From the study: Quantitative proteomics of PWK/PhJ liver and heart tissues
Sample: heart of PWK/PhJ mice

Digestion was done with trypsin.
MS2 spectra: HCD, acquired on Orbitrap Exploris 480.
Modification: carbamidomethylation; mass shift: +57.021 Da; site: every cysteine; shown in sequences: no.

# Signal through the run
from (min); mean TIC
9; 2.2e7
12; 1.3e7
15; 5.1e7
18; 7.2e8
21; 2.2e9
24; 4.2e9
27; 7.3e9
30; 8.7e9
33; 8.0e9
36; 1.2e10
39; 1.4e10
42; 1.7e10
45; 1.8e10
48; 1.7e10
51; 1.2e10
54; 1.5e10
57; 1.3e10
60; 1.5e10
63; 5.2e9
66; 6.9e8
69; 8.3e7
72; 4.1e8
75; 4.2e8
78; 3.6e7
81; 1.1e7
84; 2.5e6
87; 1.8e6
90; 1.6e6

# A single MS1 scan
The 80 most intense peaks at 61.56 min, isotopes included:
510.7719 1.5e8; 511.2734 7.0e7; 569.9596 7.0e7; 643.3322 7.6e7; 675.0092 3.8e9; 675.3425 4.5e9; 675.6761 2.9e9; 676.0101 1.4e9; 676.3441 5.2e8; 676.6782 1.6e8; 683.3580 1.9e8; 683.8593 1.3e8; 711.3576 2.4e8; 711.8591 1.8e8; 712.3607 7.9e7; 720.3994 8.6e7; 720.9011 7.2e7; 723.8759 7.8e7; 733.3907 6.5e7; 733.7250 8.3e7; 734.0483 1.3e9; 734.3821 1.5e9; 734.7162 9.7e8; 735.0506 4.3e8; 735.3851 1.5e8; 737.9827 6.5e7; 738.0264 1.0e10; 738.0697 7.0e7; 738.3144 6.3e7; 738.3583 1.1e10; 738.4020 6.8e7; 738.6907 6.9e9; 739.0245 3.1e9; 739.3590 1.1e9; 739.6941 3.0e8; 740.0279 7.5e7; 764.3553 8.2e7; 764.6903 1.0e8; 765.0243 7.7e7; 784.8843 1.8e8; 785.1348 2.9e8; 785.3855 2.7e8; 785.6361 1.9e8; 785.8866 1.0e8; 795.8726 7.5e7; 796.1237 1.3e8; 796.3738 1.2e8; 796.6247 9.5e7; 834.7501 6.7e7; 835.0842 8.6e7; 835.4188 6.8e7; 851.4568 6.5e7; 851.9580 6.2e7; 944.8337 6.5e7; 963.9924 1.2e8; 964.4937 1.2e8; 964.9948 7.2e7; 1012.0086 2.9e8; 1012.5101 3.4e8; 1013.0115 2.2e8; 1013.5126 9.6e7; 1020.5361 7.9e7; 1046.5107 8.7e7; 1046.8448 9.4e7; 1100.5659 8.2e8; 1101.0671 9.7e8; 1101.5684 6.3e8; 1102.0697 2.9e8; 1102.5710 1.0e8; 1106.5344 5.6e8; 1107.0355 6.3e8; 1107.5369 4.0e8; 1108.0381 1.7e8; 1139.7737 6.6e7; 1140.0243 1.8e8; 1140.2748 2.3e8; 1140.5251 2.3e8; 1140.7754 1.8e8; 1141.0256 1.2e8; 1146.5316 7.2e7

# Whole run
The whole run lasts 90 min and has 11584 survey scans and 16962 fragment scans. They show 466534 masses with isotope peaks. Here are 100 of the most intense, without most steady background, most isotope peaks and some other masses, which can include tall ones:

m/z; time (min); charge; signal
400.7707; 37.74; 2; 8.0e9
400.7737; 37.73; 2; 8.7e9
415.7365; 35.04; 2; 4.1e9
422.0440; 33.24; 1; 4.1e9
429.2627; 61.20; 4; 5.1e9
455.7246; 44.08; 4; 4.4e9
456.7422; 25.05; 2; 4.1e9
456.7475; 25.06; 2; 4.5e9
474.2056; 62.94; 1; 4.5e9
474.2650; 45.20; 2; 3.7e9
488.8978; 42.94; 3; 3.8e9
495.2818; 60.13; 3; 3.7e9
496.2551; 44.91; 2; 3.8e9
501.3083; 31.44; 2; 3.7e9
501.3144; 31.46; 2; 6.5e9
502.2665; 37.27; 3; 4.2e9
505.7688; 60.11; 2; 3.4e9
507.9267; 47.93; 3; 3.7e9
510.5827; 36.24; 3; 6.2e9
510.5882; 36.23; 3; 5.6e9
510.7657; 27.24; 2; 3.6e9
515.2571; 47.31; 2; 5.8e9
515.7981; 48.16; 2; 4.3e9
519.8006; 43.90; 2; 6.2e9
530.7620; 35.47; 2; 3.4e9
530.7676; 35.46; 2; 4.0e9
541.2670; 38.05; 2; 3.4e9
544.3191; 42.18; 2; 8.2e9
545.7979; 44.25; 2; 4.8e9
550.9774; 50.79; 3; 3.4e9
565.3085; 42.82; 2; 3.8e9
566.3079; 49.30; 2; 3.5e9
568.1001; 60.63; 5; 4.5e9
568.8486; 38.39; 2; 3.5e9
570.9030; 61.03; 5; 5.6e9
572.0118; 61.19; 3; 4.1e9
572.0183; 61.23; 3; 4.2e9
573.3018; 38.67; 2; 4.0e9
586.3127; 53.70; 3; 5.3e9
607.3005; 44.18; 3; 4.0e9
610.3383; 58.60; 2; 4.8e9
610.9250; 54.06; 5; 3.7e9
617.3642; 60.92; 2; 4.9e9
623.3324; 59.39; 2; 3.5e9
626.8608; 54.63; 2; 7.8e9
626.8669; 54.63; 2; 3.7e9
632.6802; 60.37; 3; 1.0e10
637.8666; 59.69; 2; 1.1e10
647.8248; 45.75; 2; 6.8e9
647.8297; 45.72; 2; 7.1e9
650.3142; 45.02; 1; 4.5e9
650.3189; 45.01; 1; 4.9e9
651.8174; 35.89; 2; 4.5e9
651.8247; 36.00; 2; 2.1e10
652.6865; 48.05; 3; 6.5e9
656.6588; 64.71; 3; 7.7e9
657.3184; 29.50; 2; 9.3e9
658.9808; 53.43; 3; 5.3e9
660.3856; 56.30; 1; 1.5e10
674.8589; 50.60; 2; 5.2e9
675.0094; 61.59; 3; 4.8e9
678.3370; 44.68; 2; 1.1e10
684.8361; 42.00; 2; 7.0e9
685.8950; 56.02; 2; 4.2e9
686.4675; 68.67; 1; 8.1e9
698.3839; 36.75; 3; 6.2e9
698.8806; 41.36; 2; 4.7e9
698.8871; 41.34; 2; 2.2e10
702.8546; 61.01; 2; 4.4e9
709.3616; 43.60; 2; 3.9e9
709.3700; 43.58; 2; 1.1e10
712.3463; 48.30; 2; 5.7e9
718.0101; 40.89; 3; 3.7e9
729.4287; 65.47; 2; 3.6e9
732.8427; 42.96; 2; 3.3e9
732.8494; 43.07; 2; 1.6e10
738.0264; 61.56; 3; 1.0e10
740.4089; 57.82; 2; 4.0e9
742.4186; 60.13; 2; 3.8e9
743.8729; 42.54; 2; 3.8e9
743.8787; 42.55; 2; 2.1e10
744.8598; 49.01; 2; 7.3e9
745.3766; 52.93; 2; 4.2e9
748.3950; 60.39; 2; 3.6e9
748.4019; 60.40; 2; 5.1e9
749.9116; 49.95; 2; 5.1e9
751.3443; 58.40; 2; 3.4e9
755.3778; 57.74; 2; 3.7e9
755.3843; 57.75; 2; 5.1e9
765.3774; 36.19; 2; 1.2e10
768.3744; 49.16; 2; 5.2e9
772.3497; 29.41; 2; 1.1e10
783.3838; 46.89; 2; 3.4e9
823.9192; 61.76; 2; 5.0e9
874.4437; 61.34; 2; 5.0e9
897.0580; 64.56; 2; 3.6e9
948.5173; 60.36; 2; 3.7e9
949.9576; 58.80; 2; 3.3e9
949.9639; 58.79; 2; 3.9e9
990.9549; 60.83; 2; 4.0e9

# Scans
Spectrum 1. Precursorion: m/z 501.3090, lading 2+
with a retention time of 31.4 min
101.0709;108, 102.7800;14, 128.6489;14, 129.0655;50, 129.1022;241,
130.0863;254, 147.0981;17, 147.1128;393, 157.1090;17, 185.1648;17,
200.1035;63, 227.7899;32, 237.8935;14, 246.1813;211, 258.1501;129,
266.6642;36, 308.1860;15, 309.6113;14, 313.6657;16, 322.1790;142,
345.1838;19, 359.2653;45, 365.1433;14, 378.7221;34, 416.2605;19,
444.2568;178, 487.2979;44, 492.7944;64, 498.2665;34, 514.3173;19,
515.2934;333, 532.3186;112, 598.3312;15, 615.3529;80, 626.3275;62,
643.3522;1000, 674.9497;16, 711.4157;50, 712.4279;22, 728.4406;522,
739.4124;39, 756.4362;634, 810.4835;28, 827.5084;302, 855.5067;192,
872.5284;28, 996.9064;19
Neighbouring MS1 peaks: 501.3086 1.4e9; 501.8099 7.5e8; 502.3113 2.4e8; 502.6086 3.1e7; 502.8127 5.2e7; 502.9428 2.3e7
Ions assigned: y1 = 147.1128, y2 = 246.1813, y3 = 359.2653, b4 = 444.2568, b5 = 515.2934, b5^2+ = 258.1501, b6 = 643.3522, b6^2+ = 322.1790, b7 = 756.4362, b7^2+ = 378.7221, b8 = 855.5067, y1-H2O = 129.1022, y1-NH3 = 130.0863, b5-NH3 = 498.2665, b6-NH3 = 626.3275, b6-NH3^2+ = 313.6657, b7-NH3 = 739.4124, a4 = 416.2605, a5 = 487.2979, a6 = 615.3529, a7 = 728.4406, a8 = 827.5084, precursor-NH3^2+ = 492.7944, int. AQ = 200.1035, Q immonium = 101.0709
Candidate: RSTVAQLVK
Match probability: 0.99
From: ATP synthase F(1) complex subunit alpha, mitochondrial (Atp5f1a, Q03265)

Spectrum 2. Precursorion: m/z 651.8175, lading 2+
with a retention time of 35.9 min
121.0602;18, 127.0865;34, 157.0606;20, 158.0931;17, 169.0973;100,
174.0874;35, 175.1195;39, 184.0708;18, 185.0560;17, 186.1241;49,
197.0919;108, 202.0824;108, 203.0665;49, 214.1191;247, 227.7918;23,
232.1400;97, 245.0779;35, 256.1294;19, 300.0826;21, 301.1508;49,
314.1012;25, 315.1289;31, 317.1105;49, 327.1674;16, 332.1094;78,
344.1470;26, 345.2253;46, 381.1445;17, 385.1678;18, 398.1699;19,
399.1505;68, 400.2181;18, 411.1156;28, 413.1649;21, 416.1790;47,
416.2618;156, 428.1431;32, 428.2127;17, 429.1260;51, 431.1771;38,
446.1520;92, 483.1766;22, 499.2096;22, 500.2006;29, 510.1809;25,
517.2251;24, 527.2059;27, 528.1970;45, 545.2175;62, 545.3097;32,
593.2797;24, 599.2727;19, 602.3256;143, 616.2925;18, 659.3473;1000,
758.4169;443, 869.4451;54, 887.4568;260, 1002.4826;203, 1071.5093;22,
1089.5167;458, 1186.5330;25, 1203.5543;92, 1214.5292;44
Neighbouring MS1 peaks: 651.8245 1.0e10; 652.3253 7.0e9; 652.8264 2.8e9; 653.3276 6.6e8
Ions assigned: y1 = 175.1195, y2 = 232.1400, y3 = 345.2253, y4 = 416.2618, y5 = 545.3097, y6 = 602.3256, y7 = 659.3473, y8 = 758.4169, y9 = 887.4568, y10 = 1002.4826, y11 = 1089.5167, y12 = 1203.5543, b2 = 214.1191, b3 = 301.1508, b4 = 416.1790, b5 = 545.2175, b11 = 1071.5093, y1-NH3 = 158.0931, y9-H2O = 869.4451, y12-NH3 = 1186.5330, y12-H2O^2+ = 593.2797, b2-NH3 = 197.0919, b4-H2O = 398.1699, b4-NH3 = 399.1505, b5-H2O = 527.2059, b5-NH3 = 528.1970, a2 = 186.1241, a5 = 517.2251, int. NS-CO = 174.0874, int. NS-H2O = 184.0708, int. SD-H2O = 185.0560, int. NS = 202.0824, int. SD = 203.0665, int. DE = 245.0779, int. SDE-H2O = 314.1012, int. GGEA = 315.1289, int. NSD = 317.1105, int. SDE = 332.1094, int. DEV = 344.1470, int. SDEV = 431.1771, int. NSDE = 446.1520
Candidate: VNSDEVGGEALGR
Match probability: 0.99
From: Hemoglobin subunit beta-1 (Hbb-b1, P02088) (or a close relative)

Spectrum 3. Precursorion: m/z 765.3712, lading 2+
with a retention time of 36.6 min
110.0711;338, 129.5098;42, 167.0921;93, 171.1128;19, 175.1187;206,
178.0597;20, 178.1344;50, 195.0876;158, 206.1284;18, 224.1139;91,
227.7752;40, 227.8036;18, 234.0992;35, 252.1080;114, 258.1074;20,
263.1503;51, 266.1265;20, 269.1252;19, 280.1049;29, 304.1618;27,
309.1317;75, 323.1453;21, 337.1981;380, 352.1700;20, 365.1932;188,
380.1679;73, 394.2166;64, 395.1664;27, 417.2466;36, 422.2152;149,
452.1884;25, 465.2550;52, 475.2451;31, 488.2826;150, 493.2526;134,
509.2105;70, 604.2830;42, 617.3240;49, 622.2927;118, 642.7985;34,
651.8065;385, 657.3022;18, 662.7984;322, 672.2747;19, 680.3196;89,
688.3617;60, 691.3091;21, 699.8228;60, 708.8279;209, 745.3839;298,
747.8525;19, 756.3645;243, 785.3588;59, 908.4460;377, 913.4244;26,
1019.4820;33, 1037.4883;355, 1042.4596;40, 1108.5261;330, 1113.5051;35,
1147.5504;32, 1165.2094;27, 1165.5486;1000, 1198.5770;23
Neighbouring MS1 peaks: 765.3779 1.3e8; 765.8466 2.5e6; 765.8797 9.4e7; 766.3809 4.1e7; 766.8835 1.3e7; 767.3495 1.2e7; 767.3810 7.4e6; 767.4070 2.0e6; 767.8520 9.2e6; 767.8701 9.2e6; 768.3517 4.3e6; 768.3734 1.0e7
Ions assigned: y1 = 175.1187, y2 = 304.1618, y3 = 417.2466, y4 = 488.2826, y5 = 617.3240, y6 = 688.3617, y7 = 745.3839, y8 = 908.4460, y9 = 1037.4883, y10 = 1108.5261, y11 = 1165.5486, y12^2+ = 651.8065, y13^2+ = 680.3196, y14^2+ = 708.8279, b2 = 171.1128, b4 = 365.1932, b5 = 422.2152, b6 = 493.2526, b7 = 622.2927, b8 = 785.3588, b10 = 913.4244, b11 = 1042.4596, b12 = 1113.5051, y9-H2O = 1019.4820, y12-H2O^2+ = 642.7985, y14-H2O^2+ = 699.8228, b6-H2O = 475.2451, b7-H2O = 604.2830, a4 = 337.1981, a5 = 394.2166, a6 = 465.2550, precursor-H2O^2+ = 756.3645, int. GH-CO = 167.0921, int. GH = 195.0876, int. GGH = 252.1080, int. GAE = 258.1074, int. HGA = 266.1265, int. GGHG = 309.1317, int. GHGA = 323.1453, int. HGAE = 395.1664, H immonium = 110.0711
Candidate: IGGHGAEYGAEALER
Match probability: 0.99
From: Hemoglobin subunit alpha (Hba, P01942) (or a close relative)

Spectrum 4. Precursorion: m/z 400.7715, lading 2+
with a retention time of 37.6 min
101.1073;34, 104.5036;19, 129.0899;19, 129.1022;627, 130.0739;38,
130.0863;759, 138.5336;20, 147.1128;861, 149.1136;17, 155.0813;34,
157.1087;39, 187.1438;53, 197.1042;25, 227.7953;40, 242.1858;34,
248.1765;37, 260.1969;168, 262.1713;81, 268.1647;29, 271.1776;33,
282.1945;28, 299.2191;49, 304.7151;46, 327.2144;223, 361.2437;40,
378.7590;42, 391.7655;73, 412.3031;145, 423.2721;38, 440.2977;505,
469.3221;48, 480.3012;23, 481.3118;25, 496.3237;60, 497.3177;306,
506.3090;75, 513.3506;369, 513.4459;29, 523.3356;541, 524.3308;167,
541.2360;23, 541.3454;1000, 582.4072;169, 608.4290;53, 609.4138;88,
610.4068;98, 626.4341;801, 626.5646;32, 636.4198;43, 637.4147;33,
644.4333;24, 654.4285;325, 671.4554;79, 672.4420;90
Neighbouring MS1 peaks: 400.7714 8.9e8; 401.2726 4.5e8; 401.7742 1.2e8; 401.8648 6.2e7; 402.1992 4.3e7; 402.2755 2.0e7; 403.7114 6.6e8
Ions assigned: y1 = 147.1128, y2 = 260.1969, y3 = 361.2437, y6 = 644.4333, b3 = 327.2144, b4 = 440.2977, b5 = 541.3454, b5^2+ = 271.1776, b6 = 654.4285, y1-H2O = 129.1022, y1-NH3 = 130.0863, y2-H2O = 242.1858, b2-NH3 = 197.1042, b4-NH3 = 423.2721, b5-H2O = 523.3356, b5-H2O^2+ = 262.1713, b6-H2O = 636.4198, a3 = 299.2191, a4 = 412.3031, a5 = 513.3506, a6 = 626.4341, precursor-H2O^2+ = 391.7655, K immonium = 101.1073
Candidate: RGILTLK
Match probability: 0.99
From: Actin, aortic smooth muscle (Acta2, P62737) (or a close relative)

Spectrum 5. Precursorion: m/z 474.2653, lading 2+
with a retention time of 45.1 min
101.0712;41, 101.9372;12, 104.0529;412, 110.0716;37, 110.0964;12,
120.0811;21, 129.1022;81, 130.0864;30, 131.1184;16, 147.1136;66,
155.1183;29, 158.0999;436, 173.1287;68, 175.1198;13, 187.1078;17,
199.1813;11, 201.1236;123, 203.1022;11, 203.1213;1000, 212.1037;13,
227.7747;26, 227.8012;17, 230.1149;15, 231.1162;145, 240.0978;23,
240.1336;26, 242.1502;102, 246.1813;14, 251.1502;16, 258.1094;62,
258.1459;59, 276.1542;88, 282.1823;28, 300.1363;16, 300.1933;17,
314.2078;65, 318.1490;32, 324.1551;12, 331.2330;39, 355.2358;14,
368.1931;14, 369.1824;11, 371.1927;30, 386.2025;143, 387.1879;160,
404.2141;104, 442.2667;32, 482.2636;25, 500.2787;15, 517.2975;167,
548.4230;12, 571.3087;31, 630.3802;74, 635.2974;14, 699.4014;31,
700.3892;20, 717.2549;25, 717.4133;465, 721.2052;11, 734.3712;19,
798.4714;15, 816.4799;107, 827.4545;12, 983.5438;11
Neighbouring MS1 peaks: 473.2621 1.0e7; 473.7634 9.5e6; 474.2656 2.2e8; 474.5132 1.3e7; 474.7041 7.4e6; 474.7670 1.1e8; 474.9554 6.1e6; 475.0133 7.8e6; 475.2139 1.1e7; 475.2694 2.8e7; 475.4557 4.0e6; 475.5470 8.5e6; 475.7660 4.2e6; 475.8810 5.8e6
Ions assigned: y1 = 147.1136, y2 = 276.1542, y3 = 404.2141, y4 = 517.2975, y5 = 630.3802, y6 = 717.4133, y7 = 816.4799, b2 = 231.1162, b3 = 318.1490, y1-H2O = 129.1022, y1-NH3 = 130.0864, y2-H2O = 258.1459, y3-H2O = 386.2025, y3-NH3 = 387.1879, y6-H2O = 699.4014, y6-NH3 = 700.3892, y7-H2O = 798.4714, b3-H2O = 300.1363, a2 = 203.1213, int. SL-CO = 173.1287, int. VS = 187.1078, int. SL = 201.1236, int. QE-CO = 230.1149, int. QE-H2O = 240.0978, int. LQ = 242.1502, int. QE = 258.1094, int. VSL-H2O = 282.1823, int. VSL = 300.1933, int. SLL = 314.2078, int. LLQ = 355.2358, int. LQE = 371.1927, int. SLLQ = 442.2667, Q immonium = 101.0712, M immonium = 104.0529
Candidate: MVSLLQEK
Match probability: 0.99
From: Myosin-6 (Myh6, Q02566) (or a close relative)

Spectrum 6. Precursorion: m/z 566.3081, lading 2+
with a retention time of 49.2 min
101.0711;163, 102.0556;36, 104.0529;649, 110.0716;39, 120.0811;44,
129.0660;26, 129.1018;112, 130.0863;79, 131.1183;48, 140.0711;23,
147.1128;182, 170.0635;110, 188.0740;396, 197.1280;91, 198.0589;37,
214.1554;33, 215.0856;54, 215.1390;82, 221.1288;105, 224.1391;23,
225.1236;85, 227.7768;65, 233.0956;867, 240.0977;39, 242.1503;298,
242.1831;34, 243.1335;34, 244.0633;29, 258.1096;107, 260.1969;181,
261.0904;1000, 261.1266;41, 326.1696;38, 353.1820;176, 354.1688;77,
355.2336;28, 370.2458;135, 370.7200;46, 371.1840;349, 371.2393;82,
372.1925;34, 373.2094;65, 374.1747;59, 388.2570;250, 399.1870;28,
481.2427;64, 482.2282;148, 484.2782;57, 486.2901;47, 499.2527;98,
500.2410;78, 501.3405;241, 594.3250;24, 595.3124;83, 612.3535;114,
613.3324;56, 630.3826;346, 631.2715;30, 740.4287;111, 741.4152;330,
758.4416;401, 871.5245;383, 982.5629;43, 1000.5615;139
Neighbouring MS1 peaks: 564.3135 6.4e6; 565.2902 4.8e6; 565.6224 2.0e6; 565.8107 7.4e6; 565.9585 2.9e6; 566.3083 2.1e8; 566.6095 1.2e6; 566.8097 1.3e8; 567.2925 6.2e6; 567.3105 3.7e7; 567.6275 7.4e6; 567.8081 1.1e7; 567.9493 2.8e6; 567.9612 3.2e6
Ions assigned: y1 = 147.1128, y2 = 260.1969, y3 = 388.2570, y4 = 501.3405, y5 = 630.3826, y6 = 758.4416, y7 = 871.5245, y8 = 1000.5615, b2 = 261.0904, b3 = 374.1747, b5 = 631.2715, y1-H2O = 129.1018, y1-NH3 = 130.0863, y3-H2O = 370.2458, y6-H2O = 740.4287, y6-NH3 = 741.4152, y6-H2O^2+ = 370.7200, y8-H2O = 982.5629, a2 = 233.0956, int. LQ-CO = 214.1554, int. EL-CO = 215.1390, int. EL-H2O = 225.1236, int. QE-H2O = 240.0977, int. LQ = 242.1503, int. EL = 243.1335, int. QE = 258.1096, int. IQL = 355.2336, int. LQEI = 484.2782, int. QEIQ = 499.2527, Q immonium = 101.0711, E immonium = 102.0556, M immonium = 104.0529
Candidate: MELQEIQLK
Match probability: 0.50
Alternatives: MEIQEIQLK, 0.50
From: Tropomyosin alpha-1 chain (Tpm1, P58771) (or a close relative)

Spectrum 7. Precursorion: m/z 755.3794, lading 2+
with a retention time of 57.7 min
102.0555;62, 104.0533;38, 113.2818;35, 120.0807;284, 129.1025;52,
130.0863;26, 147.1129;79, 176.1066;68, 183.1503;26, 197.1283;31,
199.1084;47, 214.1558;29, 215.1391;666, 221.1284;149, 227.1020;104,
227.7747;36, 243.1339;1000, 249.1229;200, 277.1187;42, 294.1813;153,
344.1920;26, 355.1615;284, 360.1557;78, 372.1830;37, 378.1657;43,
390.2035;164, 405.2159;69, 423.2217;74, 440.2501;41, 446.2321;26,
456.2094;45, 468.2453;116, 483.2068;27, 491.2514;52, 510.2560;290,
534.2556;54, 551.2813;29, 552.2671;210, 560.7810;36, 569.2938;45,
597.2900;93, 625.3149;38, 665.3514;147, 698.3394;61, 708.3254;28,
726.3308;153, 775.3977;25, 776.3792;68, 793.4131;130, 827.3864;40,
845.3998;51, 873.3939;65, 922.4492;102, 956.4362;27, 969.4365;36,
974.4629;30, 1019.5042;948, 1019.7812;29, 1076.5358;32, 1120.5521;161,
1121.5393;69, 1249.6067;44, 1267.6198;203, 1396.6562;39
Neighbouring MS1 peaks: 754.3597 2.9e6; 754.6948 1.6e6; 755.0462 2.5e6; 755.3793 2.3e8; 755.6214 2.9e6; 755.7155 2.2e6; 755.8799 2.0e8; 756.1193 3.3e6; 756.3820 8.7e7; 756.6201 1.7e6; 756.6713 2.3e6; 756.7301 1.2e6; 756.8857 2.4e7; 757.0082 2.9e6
Ions assigned: y1 = 147.1129, y2 = 294.1813, y3 = 423.2217, y4 = 552.2671, y5 = 665.3514, y6 = 793.4131, y7 = 922.4492, y8 = 1019.5042, y8^2+ = 510.2560, y9 = 1120.5521, y9^2+ = 560.7810, y10 = 1267.6198, y11 = 1396.6562, b2 = 243.1339, b3 = 390.2035, b4 = 491.2514, b7 = 845.3998, y1-H2O = 129.1025, y1-NH3 = 130.0863, y3-H2O = 405.2159, y4-H2O = 534.2556, y6-H2O = 775.3977, y6-NH3 = 776.3792, y10-H2O = 1249.6067, y10-H2O^2+ = 625.3149, b7-H2O = 827.3864, a2 = 215.1391, int. TP = 199.1084, int. FT-CO = 221.1284, int. PE = 227.1020, int. FT = 249.1229, int. EF = 277.1187, int. PEQ = 355.1615, int. EFT-H2O = 360.1557, int. EFT = 378.1657, int. TPEQ = 456.2094, int. PEQI = 468.2453, int. PEQIE = 597.2900, int. PEQIEE = 726.3308, E immonium = 102.0555, F immonium = 120.0807
Candidate: IEFTPEQIEEFK
Match probability: 0.99
From: Myosin light chain 3 (Myl3, P09542)

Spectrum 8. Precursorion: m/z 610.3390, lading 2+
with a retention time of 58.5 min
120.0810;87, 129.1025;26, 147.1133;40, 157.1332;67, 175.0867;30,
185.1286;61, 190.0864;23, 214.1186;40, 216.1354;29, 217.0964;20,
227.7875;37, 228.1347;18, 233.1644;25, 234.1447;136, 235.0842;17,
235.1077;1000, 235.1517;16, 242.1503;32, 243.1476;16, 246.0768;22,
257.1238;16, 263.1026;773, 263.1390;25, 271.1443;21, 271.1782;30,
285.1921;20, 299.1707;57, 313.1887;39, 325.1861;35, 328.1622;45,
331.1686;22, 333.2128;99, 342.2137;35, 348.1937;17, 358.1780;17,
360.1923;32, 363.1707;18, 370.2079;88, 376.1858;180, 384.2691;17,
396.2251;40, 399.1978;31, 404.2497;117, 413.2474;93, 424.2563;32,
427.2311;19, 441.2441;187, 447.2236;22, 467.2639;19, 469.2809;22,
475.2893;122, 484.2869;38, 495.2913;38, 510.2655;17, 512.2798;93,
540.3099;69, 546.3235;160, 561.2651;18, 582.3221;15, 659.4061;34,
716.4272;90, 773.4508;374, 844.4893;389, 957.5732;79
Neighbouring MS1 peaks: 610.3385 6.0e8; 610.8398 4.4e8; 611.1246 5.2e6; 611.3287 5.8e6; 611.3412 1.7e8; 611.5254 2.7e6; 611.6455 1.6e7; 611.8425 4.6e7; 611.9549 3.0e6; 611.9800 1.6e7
Ions assigned: y1 = 147.1133, y2 = 234.1447, y3 = 333.2128, y4 = 404.2497, y5 = 475.2893, y6 = 546.3235, y7 = 659.4061, y8 = 716.4272, y9 = 773.4508, y10 = 844.4893, y11 = 957.5732, b2 = 263.1026, b3 = 376.1858, b4 = 447.2236, b6 = 561.2651, y1-H2O = 129.1025, y2-H2O = 216.1354, b3-H2O = 358.1780, a2 = 235.1077, a3 = 348.1937, int. LA-CO = 157.1332, int. LA = 185.1286, int. AAA = 214.1186, int. GGI = 228.1347, int. LAG = 242.1503, int. LAGG = 299.1707, int. GIAA = 313.1887, F immonium = 120.0810
Candidate: DFLAGGIAAAVSK
Match probability: 0.99
From: ADP/ATP translocase 1 (Slc25a4, P48962)

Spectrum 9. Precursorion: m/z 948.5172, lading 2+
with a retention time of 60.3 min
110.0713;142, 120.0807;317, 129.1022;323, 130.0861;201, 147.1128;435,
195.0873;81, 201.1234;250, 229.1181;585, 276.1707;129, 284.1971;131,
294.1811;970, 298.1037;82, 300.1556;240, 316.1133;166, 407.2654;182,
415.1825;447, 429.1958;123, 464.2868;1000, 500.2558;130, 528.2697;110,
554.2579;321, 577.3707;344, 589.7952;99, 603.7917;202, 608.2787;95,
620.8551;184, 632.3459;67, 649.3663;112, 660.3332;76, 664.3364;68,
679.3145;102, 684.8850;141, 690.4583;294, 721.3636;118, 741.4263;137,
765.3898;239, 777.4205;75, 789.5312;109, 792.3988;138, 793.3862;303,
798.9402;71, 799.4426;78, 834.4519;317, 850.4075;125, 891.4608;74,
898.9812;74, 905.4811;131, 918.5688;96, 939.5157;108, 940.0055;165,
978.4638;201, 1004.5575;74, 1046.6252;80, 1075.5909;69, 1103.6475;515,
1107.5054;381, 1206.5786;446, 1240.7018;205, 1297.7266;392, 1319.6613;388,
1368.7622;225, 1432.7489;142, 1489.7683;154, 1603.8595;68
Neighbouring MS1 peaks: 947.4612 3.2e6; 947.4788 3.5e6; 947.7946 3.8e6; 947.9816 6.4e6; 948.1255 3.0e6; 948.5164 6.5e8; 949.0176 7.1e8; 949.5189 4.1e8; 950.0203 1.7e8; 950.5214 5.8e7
Ions assigned: y1 = 147.1128, y2 = 294.1811, y3 = 407.2654, y4 = 464.2868, y5 = 577.3707, y6 = 690.4583, y7 = 789.5312, y8 = 918.5688, y9 = 1046.6252, y10 = 1103.6475, y11 = 1240.7018, y11^2+ = 620.8551, y12 = 1297.7266, y12^2+ = 649.3663, y13 = 1368.7622, y13^2+ = 684.8850, y14^2+ = 741.4263, y15^2+ = 798.9402, y16^2+ = 834.4519, y17^2+ = 898.9812, b2 = 229.1181, b3 = 300.1556, b4 = 415.1825, b5 = 528.2697, b8 = 793.3862, b9 = 850.4075, b10 = 978.4638, b11 = 1107.5054, b11^2+ = 554.2579, b12 = 1206.5786, b12^2+ = 603.7917, b13 = 1319.6613, b13^2+ = 660.3332, b14 = 1432.7489, b15 = 1489.7683, y1-H2O = 129.1022, y1-NH3 = 130.0861, y2-H2O = 276.1707, a2 = 201.1234, a8 = 765.3898, precursor-H2O^2+ = 939.5157, precursor-NH3^2+ = 940.0055, int. GH = 195.0873, int. LIG = 284.1971, int. EAD-H2O = 298.1037, int. EAD = 316.1133, int. EADL = 429.1958, H immonium = 110.0713, F immonium = 120.0807, y15^2+ iso1 = 799.4426
Candidate: VEADLAGHGQEVLIGLFK
Match probability: 0.99
From: Myoglobin (Mb, P04247)

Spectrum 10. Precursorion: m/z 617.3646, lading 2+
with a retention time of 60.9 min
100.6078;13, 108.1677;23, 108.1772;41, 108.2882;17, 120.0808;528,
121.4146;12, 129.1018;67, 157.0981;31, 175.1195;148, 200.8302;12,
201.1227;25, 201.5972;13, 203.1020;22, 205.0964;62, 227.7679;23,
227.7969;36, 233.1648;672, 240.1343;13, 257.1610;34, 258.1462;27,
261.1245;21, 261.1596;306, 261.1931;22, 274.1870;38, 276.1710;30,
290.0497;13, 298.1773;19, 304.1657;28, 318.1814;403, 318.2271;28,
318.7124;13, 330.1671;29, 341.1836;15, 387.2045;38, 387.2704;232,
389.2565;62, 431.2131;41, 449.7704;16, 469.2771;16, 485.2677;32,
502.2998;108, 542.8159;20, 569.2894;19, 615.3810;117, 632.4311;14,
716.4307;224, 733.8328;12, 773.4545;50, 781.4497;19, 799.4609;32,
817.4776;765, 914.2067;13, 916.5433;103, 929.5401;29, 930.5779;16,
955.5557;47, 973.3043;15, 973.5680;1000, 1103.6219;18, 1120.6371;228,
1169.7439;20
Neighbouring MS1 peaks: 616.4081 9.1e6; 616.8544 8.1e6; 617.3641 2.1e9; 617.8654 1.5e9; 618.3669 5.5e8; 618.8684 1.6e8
Ions assigned: y1 = 175.1195, y2 = 274.1870, y3 = 387.2704, y4 = 502.2998, y5 = 615.3810, y6 = 716.4307, y7 = 817.4776, y8 = 916.5433, y9 = 973.5680, y10 = 1120.6371, b2 = 261.1596, b3 = 318.1814, y2-NH3 = 257.1610, y4-NH3 = 485.2677, y7-H2O = 799.4609, y8-H2O^2+ = 449.7704, y9-H2O = 955.5557, a2 = 233.1648, int. GV-CO = 129.1018, int. GV = 157.0981, int. VT = 201.1227, int. TT = 203.1020, int. FG = 205.0964, int. GVT-H2O = 240.1343, int. GVT = 258.1462, int. FGV = 304.1657, int. TLD = 330.1671, int. TTLD = 431.2131, F immonium = 120.0808
Candidate: IFGVTTLDIVR
Match probability: 0.99
From: Malate dehydrogenase, mitochondrial (Mdh2, P08249)

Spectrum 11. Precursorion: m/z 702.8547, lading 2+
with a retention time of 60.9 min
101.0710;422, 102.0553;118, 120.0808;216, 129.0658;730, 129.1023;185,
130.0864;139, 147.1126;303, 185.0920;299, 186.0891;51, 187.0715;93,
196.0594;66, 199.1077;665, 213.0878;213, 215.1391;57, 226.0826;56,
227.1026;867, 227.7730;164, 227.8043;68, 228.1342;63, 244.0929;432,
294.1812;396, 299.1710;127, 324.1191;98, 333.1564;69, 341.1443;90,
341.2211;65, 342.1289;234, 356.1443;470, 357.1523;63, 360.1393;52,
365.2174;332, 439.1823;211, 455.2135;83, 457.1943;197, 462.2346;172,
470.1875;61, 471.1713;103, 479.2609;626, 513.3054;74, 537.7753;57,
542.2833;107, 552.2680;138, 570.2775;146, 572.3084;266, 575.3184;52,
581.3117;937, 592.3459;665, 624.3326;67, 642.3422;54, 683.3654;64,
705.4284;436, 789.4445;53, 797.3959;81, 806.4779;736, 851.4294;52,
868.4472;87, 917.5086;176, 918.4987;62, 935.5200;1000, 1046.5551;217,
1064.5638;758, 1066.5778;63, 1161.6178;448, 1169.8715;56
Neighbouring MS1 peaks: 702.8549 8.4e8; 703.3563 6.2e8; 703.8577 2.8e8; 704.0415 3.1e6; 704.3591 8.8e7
Ions assigned: y1 = 147.1126, y2 = 294.1812, y3 = 365.2174, y4 = 479.2609, y5 = 592.3459, y6 = 705.4284, y7 = 806.4779, y8 = 935.5200, y9 = 1064.5638, y10 = 1161.6178, y10^2+ = 581.3117, b2 = 129.0658, b3 = 244.0929, b4 = 341.1443, b5 = 470.1875, y1-H2O = 129.1023, y1-NH3 = 130.0864, y4-NH3 = 462.2346, y5-NH3 = 575.3184, y7-NH3 = 789.4445, y8-H2O = 917.5086, y8-NH3 = 918.4987, y9-H2O = 1046.5551, y10-H2O^2+ = 572.3084, b3-H2O = 226.0826, a2 = 101.0710, int. DP-CO = 185.0920, int. NA = 186.0891, int. AD = 187.0715, int. PE-CO = 199.1077, int. DP = 213.0878, int. TI = 215.1391, int. PE = 227.1026, int. LN = 228.1342, int. LNA = 299.1710, int. DPE-H2O = 324.1191, int. NAF = 333.1564, int. ILN = 341.2211, int. DPE = 342.1289, int. PEE = 356.1443, int. EET = 360.1393, int. PEET = 457.1943, int. DPEE = 471.1713, int. PEETI = 570.2775, int. PEETIL = 683.3654, E immonium = 102.0553, F immonium = 120.0808
Candidate: GADPEETILNAFK
Match probability: 0.99
From: Myosin regulatory light chain 2, ventricular/cardiac muscle isoform (Myl2, P51667)

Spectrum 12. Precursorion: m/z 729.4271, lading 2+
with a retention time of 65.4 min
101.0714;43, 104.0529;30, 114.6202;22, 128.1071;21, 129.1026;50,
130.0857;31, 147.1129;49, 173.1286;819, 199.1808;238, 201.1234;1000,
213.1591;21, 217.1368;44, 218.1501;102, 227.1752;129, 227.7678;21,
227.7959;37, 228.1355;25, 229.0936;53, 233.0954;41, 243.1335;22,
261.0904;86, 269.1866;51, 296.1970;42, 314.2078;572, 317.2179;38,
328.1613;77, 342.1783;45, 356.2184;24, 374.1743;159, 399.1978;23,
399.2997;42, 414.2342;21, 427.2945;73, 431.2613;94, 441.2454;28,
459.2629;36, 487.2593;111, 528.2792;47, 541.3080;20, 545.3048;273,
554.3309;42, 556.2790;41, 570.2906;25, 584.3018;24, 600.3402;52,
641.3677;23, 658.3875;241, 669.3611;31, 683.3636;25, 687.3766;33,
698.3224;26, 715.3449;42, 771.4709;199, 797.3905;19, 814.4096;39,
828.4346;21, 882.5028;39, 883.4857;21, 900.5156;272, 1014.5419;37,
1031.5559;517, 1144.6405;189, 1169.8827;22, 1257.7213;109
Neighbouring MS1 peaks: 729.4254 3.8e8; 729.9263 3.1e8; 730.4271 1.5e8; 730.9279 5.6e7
Ions assigned: y1 = 147.1129, y2 = 218.1501, y3 = 317.2179, y4 = 431.2613, y5 = 545.3048, y6 = 658.3875, y7 = 771.4709, y8 = 900.5156, y9 = 1031.5559, y10 = 1144.6405, y11 = 1257.7213, b2 = 201.1234, b3 = 314.2078, b4 = 427.2945, b6 = 687.3766, y1-H2O = 129.1026, y1-NH3 = 130.0857, y4-NH3 = 414.2342, y5-NH3 = 528.2792, y6-NH3 = 641.3677, y8-H2O = 882.5028, y8-NH3 = 883.4857, b3-H2O = 296.1970, b6-H2O = 669.3611, a2 = 173.1286, a4 = 399.2997, int. LI-CO = 199.1808, int. VL = 213.1591, int. LI = 227.1752, int. IN = 228.1355, int. NN = 229.0936, int. ME-CO = 233.0954, int. EL = 243.1335, int. ME = 261.0904, int. NNV = 328.1613, int. INN = 342.1783, int. ELI = 356.2184, int. IME = 374.1743, int. NNVA = 399.1978, int. INNV = 441.2454, int. LIME = 487.2593, M immonium = 104.0529
Candidate: TVLIMELINNVAK
Match probability: 0.99
From: ATP synthase F(1) complex catalytic subunit beta, mitochondrial (Atp5f1b, P56480)

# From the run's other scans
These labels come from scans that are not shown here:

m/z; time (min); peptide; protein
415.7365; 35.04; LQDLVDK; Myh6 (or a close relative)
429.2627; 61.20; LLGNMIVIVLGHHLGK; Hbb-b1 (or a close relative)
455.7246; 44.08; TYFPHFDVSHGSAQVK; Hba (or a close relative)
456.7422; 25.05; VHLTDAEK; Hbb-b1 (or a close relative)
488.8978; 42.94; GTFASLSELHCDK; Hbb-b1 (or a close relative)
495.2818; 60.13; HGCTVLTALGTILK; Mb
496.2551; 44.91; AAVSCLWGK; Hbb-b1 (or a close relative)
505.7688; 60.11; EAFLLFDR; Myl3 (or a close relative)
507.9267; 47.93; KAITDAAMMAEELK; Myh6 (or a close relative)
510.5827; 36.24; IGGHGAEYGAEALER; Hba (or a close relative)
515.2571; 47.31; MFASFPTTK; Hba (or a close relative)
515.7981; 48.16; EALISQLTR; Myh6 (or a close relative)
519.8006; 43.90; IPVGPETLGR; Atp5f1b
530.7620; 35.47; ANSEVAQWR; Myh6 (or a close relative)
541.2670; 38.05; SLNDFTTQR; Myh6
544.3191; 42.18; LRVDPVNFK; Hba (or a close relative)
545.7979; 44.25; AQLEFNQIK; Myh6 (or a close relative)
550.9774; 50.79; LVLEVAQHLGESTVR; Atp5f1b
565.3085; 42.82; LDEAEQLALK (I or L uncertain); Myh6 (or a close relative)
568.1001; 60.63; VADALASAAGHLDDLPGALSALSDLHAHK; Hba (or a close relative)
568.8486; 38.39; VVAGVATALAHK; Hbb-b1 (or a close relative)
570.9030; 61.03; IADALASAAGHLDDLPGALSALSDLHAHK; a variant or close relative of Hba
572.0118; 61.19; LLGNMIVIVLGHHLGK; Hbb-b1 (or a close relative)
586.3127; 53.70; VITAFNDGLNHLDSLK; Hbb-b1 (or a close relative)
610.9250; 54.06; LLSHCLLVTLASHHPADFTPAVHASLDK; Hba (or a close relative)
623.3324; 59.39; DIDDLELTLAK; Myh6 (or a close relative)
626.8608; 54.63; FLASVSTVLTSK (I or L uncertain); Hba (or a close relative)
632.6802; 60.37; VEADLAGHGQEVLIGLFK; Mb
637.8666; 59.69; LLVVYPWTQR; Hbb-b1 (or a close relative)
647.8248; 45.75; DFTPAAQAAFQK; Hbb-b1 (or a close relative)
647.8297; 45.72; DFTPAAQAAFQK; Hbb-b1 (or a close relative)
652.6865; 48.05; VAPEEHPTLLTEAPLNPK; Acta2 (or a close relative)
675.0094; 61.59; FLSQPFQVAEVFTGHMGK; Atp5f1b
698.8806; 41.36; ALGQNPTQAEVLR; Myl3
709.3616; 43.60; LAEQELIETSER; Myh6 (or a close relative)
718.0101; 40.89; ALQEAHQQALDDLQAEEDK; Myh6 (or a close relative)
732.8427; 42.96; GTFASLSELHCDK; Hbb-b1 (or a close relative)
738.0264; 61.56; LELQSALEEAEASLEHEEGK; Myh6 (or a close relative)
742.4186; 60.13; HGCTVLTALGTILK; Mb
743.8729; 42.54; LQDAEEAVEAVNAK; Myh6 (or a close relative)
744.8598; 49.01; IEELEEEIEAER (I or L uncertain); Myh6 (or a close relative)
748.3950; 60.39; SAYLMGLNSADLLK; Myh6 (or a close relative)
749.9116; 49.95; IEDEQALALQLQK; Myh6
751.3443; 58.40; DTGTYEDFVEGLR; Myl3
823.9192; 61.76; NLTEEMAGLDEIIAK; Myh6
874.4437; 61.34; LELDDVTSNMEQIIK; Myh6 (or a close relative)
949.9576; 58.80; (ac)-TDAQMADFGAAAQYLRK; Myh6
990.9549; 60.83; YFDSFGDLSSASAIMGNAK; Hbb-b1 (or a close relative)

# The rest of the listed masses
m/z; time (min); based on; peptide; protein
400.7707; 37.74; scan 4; RGILTLK; Acta2 (or a close relative)
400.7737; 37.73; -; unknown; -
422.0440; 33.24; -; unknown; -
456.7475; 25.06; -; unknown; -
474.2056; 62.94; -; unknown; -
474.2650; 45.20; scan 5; MVSLLQEK; Myh6 (or a close relative)
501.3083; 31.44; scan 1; RSTVAQLVK; Atp5f1a
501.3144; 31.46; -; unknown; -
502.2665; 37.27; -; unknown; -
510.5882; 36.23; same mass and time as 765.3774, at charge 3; IGGHGAEYGAEALER; Hba (or a close relative)
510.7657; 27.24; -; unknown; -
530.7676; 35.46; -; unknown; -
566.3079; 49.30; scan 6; MELQEIQLK (I or L uncertain); Tpm1 (or a close relative)
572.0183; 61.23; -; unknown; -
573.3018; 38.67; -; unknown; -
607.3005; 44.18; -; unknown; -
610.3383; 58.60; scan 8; DFLAGGIAAAVSK; Slc25a4
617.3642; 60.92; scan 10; IFGVTTLDIVR; Mdh2
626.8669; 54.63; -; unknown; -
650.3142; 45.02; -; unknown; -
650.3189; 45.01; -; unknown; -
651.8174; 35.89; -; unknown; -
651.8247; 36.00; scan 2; VNSDEVGGEALGR; Hbb-b1 (or a close relative)
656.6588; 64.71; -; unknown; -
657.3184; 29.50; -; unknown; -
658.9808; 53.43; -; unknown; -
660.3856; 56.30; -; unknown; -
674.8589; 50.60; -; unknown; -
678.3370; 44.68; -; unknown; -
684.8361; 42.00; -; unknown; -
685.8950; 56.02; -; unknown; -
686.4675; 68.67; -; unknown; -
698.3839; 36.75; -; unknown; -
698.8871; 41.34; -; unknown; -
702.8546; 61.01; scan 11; GADPEETILNAFK; Myl2
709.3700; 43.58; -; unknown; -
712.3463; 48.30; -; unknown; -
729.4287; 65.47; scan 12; TVLIMELINNVAK; Atp5f1b
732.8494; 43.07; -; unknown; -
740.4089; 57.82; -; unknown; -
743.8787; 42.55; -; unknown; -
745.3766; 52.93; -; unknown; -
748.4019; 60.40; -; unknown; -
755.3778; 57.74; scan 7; IEFTPEQIEEFK; Myl3
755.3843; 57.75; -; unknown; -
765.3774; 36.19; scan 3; IGGHGAEYGAEALER; Hba (or a close relative)
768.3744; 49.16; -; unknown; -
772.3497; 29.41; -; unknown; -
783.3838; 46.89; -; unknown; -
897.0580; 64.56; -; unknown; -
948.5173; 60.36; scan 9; VEADLAGHGQEVLIGLFK; Mb
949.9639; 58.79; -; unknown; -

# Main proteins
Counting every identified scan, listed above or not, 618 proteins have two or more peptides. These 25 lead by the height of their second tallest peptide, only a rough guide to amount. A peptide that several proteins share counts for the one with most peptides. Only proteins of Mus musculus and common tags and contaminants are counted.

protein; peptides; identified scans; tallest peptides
Hemoglobin subunit beta-1 (Hbb-b1, P02088); 27; 102; 2.1e10 1.1e10 7.1e9
Hemoglobin subunit alpha (Hba, P01942); 22; 75; 1.2e10 8.2e9 7.8e9
Actin, aortic smooth muscle (Acta2, P62737) (or a close relative); 34; 126; 8.0e9 7.4e9 6.5e9
Myosin-6 (Myh6, Q02566); 224; 470; 1.0e10 7.3e9 5.1e9
ATP synthase F(1) complex catalytic subunit beta, mitochondrial (Atp5f1b, P56480); 34; 84; 6.2e9 4.8e9 3.8e9
ADP/ATP translocase 1 (Slc25a4, P48962); 27; 60; 4.8e9 4.7e9 3.2e9
Myosin light chain 3 (Myl3, P09542); 20; 48; 4.9e9 4.7e9 3.7e9
Myoglobin (Mb, P04247); 18; 87; 1.0e10 3.8e9 2.9e9
Tropomyosin alpha-1 chain (Tpm1, P58771); 37; 60; 3.5e9 3.1e9 2.7e9
ATP synthase F(1) complex subunit alpha, mitochondrial (Atp5f1a, Q03265); 50; 92; 3.7e9 3.0e9 2.9e9
Malate dehydrogenase, mitochondrial (Mdh2, P08249); 25; 42; 4.9e9 2.8e9 2.6e9
Fatty acid-binding protein, heart (Fabp3, P11404); 12; 29; 3.2e9 2.7e9 2.1e9
Myosin regulatory light chain 2, ventricular/cardiac muscle isoform (Myl2, P51667); 18; 39; 4.4e9 2.5e9 2.5e9
Aconitate hydratase, mitochondrial (Aco2, Q99KI0); 48; 85; 2.8e9 2.3e9 1.8e9
Hemoglobin subunit beta-2 (Hbb-b2, P02089); 5; 11; 2.4e9 2.3e9 1.3e9
Albumin (Alb, P07724); 44; 68; 2.4e9 2.2e9 2.1e9
Histone H4 (H4c1, P62806); 9; 17; 2.3e9 2.1e9 1.1e9
Isocitrate dehydrogenase [NADP], mitochondrial (Idh2, P54071); 33; 51; 2.4e9 2.0e9 2.0e9
Glyceraldehyde-3-phosphate dehydrogenase (Gapdh, P16858); 22; 49; 2.2e9 1.6e9 1.4e9
Cytochrome c oxidase subunit 6C (Cox6c, Q9CPQ1); 6; 10; 1.6e9 1.6e9 1.3e9
Trifunctional enzyme subunit alpha, mitochondrial (Hadha, Q8BMS1); 42; 68; 2.0e9 1.5e9 1.3e9
Cytochrome c, somatic (Cycs, P62897); 12; 16; 2.0e9 1.5e9 7.2e8
Trifunctional enzyme subunit beta, mitochondrial (Hadhb, Q99JY0); 33; 60; 1.6e9 1.4e9 1.2e9
Troponin T, cardiac muscle (Tnnt2, P50752); 22; 41; 1.5e9 1.4e9 1.4e9
Troponin I, cardiac muscle (Tnni3, P48787); 21; 37; 1.9e9 1.4e9 1.1e9